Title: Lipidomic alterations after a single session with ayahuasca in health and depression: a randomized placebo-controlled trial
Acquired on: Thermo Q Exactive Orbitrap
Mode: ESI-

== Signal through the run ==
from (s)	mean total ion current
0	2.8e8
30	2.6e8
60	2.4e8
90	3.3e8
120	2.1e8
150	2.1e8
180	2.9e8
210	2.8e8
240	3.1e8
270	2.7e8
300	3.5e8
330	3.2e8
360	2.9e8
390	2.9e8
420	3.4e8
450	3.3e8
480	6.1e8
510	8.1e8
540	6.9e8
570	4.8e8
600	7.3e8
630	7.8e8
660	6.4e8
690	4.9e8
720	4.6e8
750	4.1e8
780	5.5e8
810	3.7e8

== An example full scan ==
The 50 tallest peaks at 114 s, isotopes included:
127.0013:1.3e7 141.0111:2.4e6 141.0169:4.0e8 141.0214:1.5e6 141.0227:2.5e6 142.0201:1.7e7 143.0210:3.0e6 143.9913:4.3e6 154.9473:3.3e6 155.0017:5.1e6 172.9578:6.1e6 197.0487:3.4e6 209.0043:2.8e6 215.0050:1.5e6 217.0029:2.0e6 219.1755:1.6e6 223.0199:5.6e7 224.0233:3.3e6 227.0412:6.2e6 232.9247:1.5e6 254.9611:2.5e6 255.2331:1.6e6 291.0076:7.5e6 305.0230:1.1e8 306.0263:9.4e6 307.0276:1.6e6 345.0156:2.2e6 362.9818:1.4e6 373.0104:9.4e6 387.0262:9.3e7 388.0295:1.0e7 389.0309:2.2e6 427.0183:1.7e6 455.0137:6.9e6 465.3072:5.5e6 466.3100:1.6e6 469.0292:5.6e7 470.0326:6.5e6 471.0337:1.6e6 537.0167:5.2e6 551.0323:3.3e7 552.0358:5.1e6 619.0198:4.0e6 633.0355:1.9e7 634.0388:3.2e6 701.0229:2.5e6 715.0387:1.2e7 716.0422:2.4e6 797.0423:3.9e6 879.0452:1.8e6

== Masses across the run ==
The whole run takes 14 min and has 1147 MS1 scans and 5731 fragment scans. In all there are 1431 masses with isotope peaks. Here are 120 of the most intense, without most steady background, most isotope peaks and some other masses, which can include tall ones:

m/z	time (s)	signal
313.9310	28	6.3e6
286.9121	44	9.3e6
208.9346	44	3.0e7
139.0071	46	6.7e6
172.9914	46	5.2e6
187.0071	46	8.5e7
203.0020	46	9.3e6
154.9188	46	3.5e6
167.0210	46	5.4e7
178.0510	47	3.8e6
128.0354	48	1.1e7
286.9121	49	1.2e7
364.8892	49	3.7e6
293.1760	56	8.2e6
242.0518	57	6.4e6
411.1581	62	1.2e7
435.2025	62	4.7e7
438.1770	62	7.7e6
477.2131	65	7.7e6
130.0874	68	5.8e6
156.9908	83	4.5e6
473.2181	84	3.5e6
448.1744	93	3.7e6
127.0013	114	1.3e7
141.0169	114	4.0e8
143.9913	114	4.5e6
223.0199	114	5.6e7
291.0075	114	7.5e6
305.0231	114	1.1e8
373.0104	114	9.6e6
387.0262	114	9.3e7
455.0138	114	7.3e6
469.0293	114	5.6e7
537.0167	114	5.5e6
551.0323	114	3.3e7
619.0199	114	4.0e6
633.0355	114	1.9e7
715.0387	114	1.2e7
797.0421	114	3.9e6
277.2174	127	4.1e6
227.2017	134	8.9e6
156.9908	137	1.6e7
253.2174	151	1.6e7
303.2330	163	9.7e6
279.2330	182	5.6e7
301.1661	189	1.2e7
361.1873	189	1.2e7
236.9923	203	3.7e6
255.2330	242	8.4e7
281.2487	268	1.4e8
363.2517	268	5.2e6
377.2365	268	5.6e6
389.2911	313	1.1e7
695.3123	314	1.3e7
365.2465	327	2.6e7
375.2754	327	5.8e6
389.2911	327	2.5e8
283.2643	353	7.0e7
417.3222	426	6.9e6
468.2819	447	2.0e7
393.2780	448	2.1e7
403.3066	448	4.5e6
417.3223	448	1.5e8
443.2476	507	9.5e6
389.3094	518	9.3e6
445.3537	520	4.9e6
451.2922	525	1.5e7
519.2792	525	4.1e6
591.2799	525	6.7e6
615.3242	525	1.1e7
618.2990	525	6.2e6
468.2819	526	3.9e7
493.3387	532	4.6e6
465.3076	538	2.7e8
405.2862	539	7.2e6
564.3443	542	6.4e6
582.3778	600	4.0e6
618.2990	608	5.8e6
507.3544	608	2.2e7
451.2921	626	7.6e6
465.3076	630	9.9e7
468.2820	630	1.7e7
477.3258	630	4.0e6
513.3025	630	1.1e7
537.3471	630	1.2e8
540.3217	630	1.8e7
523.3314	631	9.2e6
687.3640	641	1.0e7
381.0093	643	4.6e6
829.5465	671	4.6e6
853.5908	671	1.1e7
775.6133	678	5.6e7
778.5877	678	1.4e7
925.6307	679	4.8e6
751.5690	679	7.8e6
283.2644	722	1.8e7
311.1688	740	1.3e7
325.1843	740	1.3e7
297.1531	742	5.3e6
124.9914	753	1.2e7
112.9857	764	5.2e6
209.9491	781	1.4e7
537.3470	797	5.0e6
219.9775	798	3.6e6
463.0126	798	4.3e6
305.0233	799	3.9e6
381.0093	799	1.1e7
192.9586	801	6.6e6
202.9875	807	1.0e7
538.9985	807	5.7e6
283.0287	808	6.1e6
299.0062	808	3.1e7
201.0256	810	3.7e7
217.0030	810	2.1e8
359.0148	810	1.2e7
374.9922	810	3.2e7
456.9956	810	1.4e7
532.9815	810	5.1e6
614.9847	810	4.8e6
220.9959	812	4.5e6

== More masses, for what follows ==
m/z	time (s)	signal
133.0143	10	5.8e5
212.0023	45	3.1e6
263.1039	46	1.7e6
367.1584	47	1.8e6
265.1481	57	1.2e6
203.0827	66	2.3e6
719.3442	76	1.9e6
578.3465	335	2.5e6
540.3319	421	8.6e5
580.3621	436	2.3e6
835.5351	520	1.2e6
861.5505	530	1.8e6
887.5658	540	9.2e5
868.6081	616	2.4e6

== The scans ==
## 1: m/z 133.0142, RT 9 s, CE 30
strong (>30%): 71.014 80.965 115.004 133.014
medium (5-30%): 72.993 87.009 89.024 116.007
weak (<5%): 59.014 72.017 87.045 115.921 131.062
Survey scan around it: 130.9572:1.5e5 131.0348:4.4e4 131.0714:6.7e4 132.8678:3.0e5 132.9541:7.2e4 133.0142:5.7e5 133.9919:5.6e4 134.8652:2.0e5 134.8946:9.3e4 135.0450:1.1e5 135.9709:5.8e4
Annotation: Malic acid, C4H6O5, [M-H]-, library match (level 2). SMILES O=C(O)C(O)CC(=O)O. Class: Organic acids and derivatives > Hydroxy acids and derivatives.
Peak assignments: 71.014: C3H3O2- (CH2O3 lost) | 72.993: C2HO3- (C2H4O2 lost) | 87.009: C3H3O3- (CH2O2 lost) | 89.024: C3H5O3- (CO2 lost) | 115.004: C4H3O4- (H2O lost) | 133.014: C4H5O5- precursor

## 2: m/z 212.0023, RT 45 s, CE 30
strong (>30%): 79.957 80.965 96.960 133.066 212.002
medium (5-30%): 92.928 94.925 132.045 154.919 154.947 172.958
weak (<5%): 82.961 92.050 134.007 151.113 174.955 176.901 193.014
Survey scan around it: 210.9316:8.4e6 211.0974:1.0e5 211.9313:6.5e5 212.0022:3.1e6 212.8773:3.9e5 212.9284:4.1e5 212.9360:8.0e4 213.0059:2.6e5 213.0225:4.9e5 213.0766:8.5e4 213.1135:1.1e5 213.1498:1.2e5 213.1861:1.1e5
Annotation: Likely Indoxyl sulfate, O=S(=O)(O)Oc1c[nH]c2ccccc12 (C8H7NO4S, [M-H]-). Class: Organic sulfuric acids and derivatives.
Peak assignments: 80.965: HO3S- (C8H5NO lost) | 92.050: C6H6N- (C2O4S lost) | 96.960: HO4S- hydrogen sulfate | 132.045: C8H6NO- (SO3 lost) | 212.002: C8H6NO4S- precursor
Structure candidates for C8H7NO4S [M-H]-, most likely first: Indoxyl sulfate, O=S(=O)(O)Oc1c[nH]c2ccccc12: 80% | none of these: 20%

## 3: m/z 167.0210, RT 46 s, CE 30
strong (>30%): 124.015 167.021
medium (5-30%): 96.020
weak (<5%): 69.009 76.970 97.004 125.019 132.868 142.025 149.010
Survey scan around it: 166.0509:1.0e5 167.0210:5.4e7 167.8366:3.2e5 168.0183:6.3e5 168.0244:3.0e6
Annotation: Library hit: Uric acid; C5H4N4O3; [M-H]-; O=c1[nH]c(=O)c2[nH]c(=O)[nH]c2[nH]1.
Peak assignments: 69.009: C2HN2O- (C3H2N2O2 lost) | 96.020: C3H2N3O- (C2HNO2 lost) | 97.004: C3HN2O2- (C2H2N2O lost) | 124.015: C4H2N3O2- (HNCO lost) | 167.021: C5H3N4O3- precursor

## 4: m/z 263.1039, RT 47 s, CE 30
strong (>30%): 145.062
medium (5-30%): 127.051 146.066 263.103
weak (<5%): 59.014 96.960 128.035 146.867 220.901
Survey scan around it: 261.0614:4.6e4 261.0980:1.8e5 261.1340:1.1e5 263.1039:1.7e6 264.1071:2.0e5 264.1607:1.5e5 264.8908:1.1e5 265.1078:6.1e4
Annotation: [M-H]-, C13H16N2O4, NC(=O)CCC(NC(=O)Cc1ccccc1)C(=O)O, Phenylacetylglutamine [level 2]. Belongs to Organic acids and derivatives / Carboxylic acids and derivatives.
Peak assignments: 127.051: C5H7N2O2- (C8H8O2 lost) | 128.035: C5H6NO3- (C8H9NO lost) | 145.062: C5H9N2O3- (C8H6O lost)

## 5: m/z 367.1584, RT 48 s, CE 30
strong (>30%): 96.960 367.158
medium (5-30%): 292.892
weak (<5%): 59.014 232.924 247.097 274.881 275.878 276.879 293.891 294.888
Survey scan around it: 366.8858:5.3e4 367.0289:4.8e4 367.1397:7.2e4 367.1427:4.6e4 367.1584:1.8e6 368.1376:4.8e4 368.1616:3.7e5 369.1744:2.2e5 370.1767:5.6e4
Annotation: Likely dehydroepiandrosterone sulfate, CC12CCC3C(CC=C4CC(OS(=O)(=O)O)CCC43C)C1CCC2=O (C19H28O5S, [M-H]-). Class: Steroids and steroid derivatives.
Peak assignments: 96.960: HO4S- hydrogen sulfate | 367.158: C19H27O5S- precursor
Structure candidates for C19H28O5S [M-H]-, most likely first: dehydroepiandrosterone sulfate, CC12CCC3C(CC=C4CC(OS(=O)(=O)O)CCC43C)C1CCC2=O: 70% | CC1CC2C(CC=C3CC(OS(=O)(=O)O)CCC32C)C2CCC(=O)C12: 7% | none of these: 23%

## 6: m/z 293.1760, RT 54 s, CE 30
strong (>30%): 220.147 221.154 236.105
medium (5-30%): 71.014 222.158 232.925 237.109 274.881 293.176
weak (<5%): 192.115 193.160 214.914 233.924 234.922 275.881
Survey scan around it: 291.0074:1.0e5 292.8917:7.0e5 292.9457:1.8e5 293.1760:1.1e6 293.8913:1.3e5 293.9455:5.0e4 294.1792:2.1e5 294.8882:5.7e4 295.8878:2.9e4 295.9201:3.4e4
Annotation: [M-H]- of C17H26O4; a weak lead is CC(C)(C)C1=CC(O)(CCC(=O)O)C=C(C(C)(C)C)C1=O or something close to it. The spectrum may be mixed.
Peak assignments: 71.014: C3H3O2- | 193.160: C13H21O- (C4H4O3 lost) | 220.147: C14H20O2-• | 221.154: C14H21O2- (C3H4O2 lost) | 236.105: C13H16O4-• | 293.176: C17H25O4- precursor
Structure candidates for C17H26O4 [M-H]-, most likely first: CC(C)(C)C1=CC(O)(CCC(=O)O)C=C(C(C)(C)C)C1=O: 48% | 2-(3,5-ditert-butyl-4-hydroxyphenoxy)propanoic acid, CC(Oc1cc(C(C)(C)C)c(O)c(C(C)(C)C)c1)C(=O)O: 10% | none of these: 42%

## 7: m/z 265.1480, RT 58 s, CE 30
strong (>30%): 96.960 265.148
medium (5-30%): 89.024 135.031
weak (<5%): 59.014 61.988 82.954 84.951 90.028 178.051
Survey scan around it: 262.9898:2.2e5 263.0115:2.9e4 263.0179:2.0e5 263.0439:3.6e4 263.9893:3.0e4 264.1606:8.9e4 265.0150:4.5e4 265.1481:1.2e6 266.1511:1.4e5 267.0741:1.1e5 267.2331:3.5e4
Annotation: [M-H]- of C12H26O4S; a weak lead is Dodecyl sulfate, CCCCCCCCCCCCOS(=O)(=O)O or something close to it.
Peak assignments: 59.014: C2H3O2- | 89.024: C3H5O3- (C9H20OS lost) | 96.960: HO4S- (C12H24 lost) | 265.148: C12H25O4S- precursor

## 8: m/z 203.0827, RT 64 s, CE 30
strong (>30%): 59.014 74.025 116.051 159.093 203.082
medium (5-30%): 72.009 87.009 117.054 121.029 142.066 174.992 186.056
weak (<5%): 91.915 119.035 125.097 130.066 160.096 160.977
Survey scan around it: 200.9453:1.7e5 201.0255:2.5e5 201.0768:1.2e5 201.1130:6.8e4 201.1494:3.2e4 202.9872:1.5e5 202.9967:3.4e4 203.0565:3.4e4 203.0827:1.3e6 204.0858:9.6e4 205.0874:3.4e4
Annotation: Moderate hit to Tryptophan, NC(Cc1c[nH]c2ccccc12)C(=O)O; C11H12N2O2 as [M-H]-. The formula is firmer than the structure. Class: Organoheterocyclic compounds > Indoles and derivatives.
Peak assignments: 72.009: C2H2NO2- (C9H9N lost) | 74.025: C2H4NO2- (C9H7N lost) | 116.051: C8H6N- (C3H5NO2 lost) | 130.066: C9H8N- (C2H3NO2 lost) | 142.066: C10H8N- (CH3NO2 lost) | 159.093: C10H11N2- (CO2 lost) | 186.056: C11H8NO2- (NH3 lost) | 203.082: C11H11N2O2- precursor

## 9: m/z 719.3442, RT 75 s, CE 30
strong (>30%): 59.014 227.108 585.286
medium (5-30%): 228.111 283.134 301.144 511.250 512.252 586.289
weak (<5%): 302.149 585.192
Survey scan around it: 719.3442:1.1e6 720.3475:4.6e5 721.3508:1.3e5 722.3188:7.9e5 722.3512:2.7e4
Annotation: Tentatively CC(C)(c1ccc(OCC(O)CO)cc1)c1ccc(OCC(O)COc2ccc(C(C)(C)c3ccc(OCC(O)CO)cc3)cc2)cc1 (C39H48O9, [M+CH3COO]-).
Peak assignments: 59.014: C2H3O2- | 227.108: C15H15O2- | 283.134: C18H19O3- | 301.144: C18H21O4- | 511.250: C33H35O5- | 585.286: C36H41O7- (C5H10O4 lost)
Structure candidates for C39H48O9 [M+CH3COO]-, most likely first: CC(C)(c1ccc(OCC(O)CO)cc1)c1ccc(OCC(O)COc2ccc(C(C)(C)c3ccc(OCC(O)CO)cc3)cc2)cc1: 56% | none of these: 44%

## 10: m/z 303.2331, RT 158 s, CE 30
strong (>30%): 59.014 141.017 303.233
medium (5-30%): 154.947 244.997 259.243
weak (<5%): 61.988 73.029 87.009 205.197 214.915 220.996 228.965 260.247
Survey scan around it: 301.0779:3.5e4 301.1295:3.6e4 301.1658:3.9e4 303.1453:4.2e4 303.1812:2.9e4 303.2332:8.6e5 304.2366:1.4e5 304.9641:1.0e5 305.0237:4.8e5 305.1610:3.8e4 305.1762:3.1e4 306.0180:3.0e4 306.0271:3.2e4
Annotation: Likely the lipid FA 20:4 (C20H32O2, [M-H]-).

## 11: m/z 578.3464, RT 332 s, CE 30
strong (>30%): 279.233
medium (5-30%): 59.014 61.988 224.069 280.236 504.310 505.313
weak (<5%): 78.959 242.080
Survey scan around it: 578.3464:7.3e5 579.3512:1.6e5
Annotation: Likely the lipid LPC 18:2 (C26H50NO7P, [M+CH3COO]-).
Peak assignments: 59.014: C2H3O2- | 78.959: O3P- | 224.069: C7H15NO5P- | 279.233: C18H31O2- | 504.310: C25H47NO7P- (C3H6O2 lost)

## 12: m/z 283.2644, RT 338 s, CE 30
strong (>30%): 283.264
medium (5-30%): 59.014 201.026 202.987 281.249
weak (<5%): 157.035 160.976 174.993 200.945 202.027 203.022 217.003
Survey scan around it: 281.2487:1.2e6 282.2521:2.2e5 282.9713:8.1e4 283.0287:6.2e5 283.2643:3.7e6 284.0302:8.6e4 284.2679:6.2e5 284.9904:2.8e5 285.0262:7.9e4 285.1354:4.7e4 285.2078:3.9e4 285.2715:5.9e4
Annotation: Likely formula C18H36O2 ([M-H]-, ion C18H35O2-).

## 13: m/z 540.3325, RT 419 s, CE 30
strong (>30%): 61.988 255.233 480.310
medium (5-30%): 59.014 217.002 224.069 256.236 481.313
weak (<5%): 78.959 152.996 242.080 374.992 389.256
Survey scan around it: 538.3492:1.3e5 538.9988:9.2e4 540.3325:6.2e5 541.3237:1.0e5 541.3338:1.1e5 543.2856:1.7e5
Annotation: lysophosphatidylcholine; LPC 16:0; C24H50NO7P; [M+HCOO]-.
Peak assignments: 59.014: C2H3O2- | 224.069: C7H15NO5P- | 255.233: C16H31O2- | 480.310: C23H47NO7P- (C2H4O2 lost)

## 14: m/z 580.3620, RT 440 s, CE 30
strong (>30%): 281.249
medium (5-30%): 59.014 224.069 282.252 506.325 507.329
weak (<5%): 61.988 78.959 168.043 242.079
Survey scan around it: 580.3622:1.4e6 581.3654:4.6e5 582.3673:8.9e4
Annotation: Tentatively the lipid LPC 18:1 (C26H52NO7P, [M+CH3COO]-).
Peak assignments: 59.014: C2H3O2- | 78.959: O3P- | 224.069: C7H15NO5P- | 281.249: C18H33O2- | 506.325: C25H49NO7P- (C3H6O2 lost)

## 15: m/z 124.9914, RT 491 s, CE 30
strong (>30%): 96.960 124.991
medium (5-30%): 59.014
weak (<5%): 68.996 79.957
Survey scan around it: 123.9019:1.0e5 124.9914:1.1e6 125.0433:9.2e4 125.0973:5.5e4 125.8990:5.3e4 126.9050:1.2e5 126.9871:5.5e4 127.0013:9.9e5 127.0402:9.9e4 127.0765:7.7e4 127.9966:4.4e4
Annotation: Likely Ethyl sulfate, CCOS(=O)(=O)O (C2H6O4S, [M-H]-). Class: Organic sulfuric acids and derivatives.
Peak assignments: 59.014: C2H3O2- (H2O2S lost) | 96.960: HO4S- hydrogen sulfate | 124.991: C2H5O4S- precursor
Structure candidates for C2H6O4S [M-H]-, most likely first: Ethyl sulfate, CCOS(=O)(=O)O: 88% | none of these: 12%

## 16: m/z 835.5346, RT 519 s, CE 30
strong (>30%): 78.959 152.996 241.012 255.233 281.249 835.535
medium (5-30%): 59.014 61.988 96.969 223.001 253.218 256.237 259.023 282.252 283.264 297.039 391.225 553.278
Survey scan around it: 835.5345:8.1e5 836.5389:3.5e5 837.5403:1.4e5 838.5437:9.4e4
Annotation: PI 16:0_18:1, C43H81O13P, [M-H]-; phosphatidylinositol by its class-specific fragments. Double-bond positions are not determined.
Peak assignments: 59.014: C2H3O2- | 78.959: O3P- | 96.969: H2O4P- | 152.996: C3H6O5P- | 223.001: C6H8O7P- | 241.012: C6H10O8P- | 255.233: C16H31O2- | 259.023: C6H12O9P- | 281.249: C18H33O2- | 283.264: C18H35O2- | 297.039: C9H14O9P- | 391.225: C19H36O6P- | 553.278: C25H46O11P- | 835.535: C43H80O13P- precursor

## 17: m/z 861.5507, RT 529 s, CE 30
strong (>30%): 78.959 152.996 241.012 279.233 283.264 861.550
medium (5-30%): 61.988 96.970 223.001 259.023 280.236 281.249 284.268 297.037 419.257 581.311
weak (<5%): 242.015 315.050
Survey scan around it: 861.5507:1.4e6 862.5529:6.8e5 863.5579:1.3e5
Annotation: Level 3: PI 18:0_18:2 | C45H83O13P | [M-H]-.
Peak assignments: 78.959: O3P- | 96.970: H2O4P- | 152.996: C3H6O5P- | 223.001: C6H8O7P- | 241.012: C6H10O8P- | 259.023: C6H12O9P- | 279.233: C18H31O2- | 281.249: C18H33O2- | 283.264: C18H35O2- | 297.037: C9H14O9P- | 419.257: C21H40O6P- | 581.311: C27H50O11P- | 861.550: C45H82O13P- precursor

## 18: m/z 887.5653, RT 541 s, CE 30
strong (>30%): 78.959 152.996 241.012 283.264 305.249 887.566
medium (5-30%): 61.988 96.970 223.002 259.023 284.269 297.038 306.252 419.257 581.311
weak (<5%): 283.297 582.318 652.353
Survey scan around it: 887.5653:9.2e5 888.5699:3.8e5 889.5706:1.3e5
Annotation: phosphatidylinositol; PI 18:0_20:3; C47H85O13P; [M-H]-.
Peak assignments: 78.959: O3P- | 96.970: H2O4P- | 152.996: C3H6O5P- | 223.002: C6H8O7P- | 241.012: C6H10O8P- | 283.264: C18H35O2- | 297.038: C9H14O9P- | 305.249: C20H33O2- | 419.257: C21H40O6P- | 581.311: C27H50O11P- | 887.566: C47H84O13P- precursor

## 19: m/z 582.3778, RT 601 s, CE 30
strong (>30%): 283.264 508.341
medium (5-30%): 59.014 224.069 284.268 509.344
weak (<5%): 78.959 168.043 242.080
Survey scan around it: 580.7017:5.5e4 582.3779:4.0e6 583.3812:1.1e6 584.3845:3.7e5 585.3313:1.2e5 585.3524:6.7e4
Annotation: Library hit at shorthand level: LPC 18:0 | C26H54NO7P | [M+CH3COO]-.
Peak assignments: 78.959: O3P- | 168.043: C4H11NO4P- | 224.069: C7H15NO5P- | 242.080: C7H17NO6P- | 283.264: C18H35O2- | 508.341: C25H51NO7P- (C3H6O2 lost)

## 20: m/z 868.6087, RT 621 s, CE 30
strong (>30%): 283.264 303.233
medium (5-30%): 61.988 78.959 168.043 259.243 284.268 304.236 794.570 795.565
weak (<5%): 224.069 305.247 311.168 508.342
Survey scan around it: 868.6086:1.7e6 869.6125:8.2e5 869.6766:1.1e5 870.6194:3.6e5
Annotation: Lipid: PC 18:0_20:4 (C46H84NO8P, [M+CH3COO]-). Double-bond positions are not determined.
Peak assignments: 78.959: O3P- | 168.043: C4H11NO4P- | 224.069: C7H15NO5P- | 259.243: C19H31- | 283.264: C18H35O2- | 303.233: C20H31O2- | 508.342: C25H51NO7P- | 794.570: C45H81NO8P- (C3H6O2 lost)

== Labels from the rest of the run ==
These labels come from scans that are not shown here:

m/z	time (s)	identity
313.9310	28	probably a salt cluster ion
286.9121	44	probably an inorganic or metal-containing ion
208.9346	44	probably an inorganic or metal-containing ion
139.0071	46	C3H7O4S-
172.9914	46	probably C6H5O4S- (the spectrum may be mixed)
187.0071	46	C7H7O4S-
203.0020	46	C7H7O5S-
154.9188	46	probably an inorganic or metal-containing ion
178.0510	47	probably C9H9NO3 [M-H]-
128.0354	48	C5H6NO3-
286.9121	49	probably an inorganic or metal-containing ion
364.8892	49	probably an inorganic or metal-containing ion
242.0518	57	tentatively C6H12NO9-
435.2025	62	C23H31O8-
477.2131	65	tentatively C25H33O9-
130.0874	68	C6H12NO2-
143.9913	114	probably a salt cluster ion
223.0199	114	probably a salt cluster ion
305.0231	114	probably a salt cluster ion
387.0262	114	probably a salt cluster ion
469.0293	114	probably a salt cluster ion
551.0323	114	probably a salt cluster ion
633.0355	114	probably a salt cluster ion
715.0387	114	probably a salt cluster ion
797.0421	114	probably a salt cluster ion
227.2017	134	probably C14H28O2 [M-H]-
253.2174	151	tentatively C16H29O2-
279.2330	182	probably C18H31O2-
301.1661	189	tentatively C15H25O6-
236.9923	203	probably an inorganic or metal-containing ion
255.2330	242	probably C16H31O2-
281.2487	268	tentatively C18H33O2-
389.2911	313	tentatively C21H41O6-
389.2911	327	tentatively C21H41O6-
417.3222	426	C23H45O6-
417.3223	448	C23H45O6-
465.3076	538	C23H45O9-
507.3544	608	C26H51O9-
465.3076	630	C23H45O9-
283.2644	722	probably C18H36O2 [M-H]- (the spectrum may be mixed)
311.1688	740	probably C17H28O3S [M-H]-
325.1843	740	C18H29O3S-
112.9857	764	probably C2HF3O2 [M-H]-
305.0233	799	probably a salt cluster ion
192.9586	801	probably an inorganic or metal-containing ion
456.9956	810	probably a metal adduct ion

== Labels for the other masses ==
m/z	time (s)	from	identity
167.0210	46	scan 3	putatively Uric acid, C5H4N4O3 [M-H]-
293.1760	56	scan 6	tentatively CC(C)(C)C1=CC(O)(CCC(=O)O)C=C(C(C)(C)C)C1=O or an isomer, C17H26O4 [M-H]- (the spectrum may be mixed), usually a lab contaminant
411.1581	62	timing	probably [M+Cl]- of the molecule that gives 435.2025 (C21H28O6)
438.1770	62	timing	probably [M+NO3]- of the molecule that gives 435.2025 (C21H28O6)
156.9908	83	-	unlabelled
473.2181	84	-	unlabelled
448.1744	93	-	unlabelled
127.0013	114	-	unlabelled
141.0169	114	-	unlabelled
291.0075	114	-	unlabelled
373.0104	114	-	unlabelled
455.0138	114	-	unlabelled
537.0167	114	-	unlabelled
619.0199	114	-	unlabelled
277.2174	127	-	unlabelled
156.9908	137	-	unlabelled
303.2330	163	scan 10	likely FA 20:4, C20H32O2 [M-H]-
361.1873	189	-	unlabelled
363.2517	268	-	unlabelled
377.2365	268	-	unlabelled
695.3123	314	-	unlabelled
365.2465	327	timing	probably [M+Cl]- of the molecule that gives 389.2911 (tentatively C19H38O4)
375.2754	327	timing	probably [M+HCOO]- of the molecule that gives 389.2911 (tentatively C19H38O4)
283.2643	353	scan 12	probably C18H36O2 [M-H]-
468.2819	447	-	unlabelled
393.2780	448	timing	probably [M+Cl]- of the molecule that gives 417.3223 (C21H42O4)
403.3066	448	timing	probably [M+HCOO]- of the molecule that gives 417.3223 (C21H42O4)
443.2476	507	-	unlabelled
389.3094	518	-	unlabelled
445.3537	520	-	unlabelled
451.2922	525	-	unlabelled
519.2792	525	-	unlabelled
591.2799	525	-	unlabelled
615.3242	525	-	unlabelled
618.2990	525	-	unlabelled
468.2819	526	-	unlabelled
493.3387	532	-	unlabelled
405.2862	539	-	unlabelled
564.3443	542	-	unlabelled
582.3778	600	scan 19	putatively LPC 18:0, C26H54NO7P [M+CH3COO]-
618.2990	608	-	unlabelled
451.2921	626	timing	probably [M+HCOO]- of the molecule that gives 465.3076 (C21H42O7)
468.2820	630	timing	probably [M+NO3]- of the molecule that gives 465.3076 (C21H42O7)
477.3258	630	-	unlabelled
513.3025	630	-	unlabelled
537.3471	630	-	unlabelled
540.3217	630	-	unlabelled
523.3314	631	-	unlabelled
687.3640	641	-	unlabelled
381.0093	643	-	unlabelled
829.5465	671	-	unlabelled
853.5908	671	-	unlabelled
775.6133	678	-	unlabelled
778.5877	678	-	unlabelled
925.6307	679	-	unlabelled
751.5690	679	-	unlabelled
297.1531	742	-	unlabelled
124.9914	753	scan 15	likely Ethyl sulfate, C2H6O4S [M-H]-
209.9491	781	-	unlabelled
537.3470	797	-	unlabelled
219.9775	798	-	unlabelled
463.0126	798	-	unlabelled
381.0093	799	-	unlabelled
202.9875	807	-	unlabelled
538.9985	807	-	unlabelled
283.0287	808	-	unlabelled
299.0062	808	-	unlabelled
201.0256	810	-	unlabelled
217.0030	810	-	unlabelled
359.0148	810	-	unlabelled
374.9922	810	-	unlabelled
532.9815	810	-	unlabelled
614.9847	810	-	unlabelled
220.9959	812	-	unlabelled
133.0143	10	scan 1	putatively Malic acid, C4H6O5 [M-H]-
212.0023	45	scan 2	likely Indoxyl sulfate, C8H7NO4S [M-H]-
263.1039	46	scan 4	putatively Phenylacetylglutamine, C13H16N2O4 [M-H]-
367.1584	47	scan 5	likely dehydroepiandrosterone sulfate, C19H28O5S [M-H]-
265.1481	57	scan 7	tentatively Dodecyl sulfate or an isomer, C12H26O4S [M-H]-, usually a lab contaminant
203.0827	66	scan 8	tentatively Tryptophan or an isomer, C11H12N2O2 [M-H]-
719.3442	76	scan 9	tentatively CC(C)(c1ccc(OCC(O)CO)cc1)c1ccc(OCC(O)COc2ccc(C(C)(C)c3ccc(OCC(O)CO)cc3)cc2)cc1, C39H48O9 [M+CH3COO]-, usually a lab contaminant
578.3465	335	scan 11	likely LPC 18:2, C26H50NO7P [M+CH3COO]-
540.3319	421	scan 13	LPC 16:0, C24H50NO7P [M+HCOO]-
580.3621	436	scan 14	tentatively LPC 18:1, C26H52NO7P [M+CH3COO]-
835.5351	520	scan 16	PI 16:0_18:1, C43H81O13P [M-H]-
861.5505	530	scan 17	PI 18:0_18:2, C45H83O13P [M-H]-
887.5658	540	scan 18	PI 18:0_20:3, C47H85O13P [M-H]-
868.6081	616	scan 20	PC 18:0_20:4, C46H84NO8P [M+CH3COO]-

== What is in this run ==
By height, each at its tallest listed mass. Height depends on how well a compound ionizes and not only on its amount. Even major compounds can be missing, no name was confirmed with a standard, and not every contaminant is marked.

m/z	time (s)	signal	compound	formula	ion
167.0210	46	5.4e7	putatively Uric acid	C5H4N4O3	[M-H]-
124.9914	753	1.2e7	likely Ethyl sulfate	C2H6O4S	[M-H]-
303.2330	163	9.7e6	likely FA 20:4	C20H32O2	[M-H]-
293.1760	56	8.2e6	tentatively CC(C)(C)C1=CC(O)(CCC(=O)O)C=C(C(C)(C)C)C1=O or an isomer (the spectrum may be mixed), usually a lab contaminant	C17H26O4	[M-H]-
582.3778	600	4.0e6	putatively LPC 18:0	C26H54NO7P	[M+CH3COO]-
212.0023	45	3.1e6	likely Indoxyl sulfate	C8H7NO4S	[M-H]-
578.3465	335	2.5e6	likely LPC 18:2	C26H50NO7P	[M+CH3COO]-
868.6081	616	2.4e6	PC 18:0_20:4	C46H84NO8P	[M+CH3COO]-
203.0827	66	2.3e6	tentatively Tryptophan or an isomer	C11H12N2O2	[M-H]-
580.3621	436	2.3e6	tentatively LPC 18:1	C26H52NO7P	[M+CH3COO]-
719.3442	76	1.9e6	tentatively CC(C)(c1ccc(OCC(O)CO)cc1)c1ccc(OCC(O)COc2ccc(C(C)(C)c3ccc(OCC(O)CO)cc3)cc2)cc1, usually a lab contaminant	C39H48O9	[M+CH3COO]-
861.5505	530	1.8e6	PI 18:0_18:2	C45H83O13P	[M-H]-
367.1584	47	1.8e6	likely dehydroepiandrosterone sulfate	C19H28O5S	[M-H]-
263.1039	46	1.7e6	putatively Phenylacetylglutamine	C13H16N2O4	[M-H]-
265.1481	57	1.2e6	tentatively Dodecyl sulfate or an isomer, usually a lab contaminant	C12H26O4S	[M-H]-
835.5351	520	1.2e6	PI 16:0_18:1	C43H81O13P	[M-H]-
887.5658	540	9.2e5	PI 18:0_20:3	C47H85O13P	[M-H]-
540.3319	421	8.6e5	LPC 16:0	C24H50NO7P	[M+HCOO]-
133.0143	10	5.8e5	putatively Malic acid	C4H6O5	[M-H]-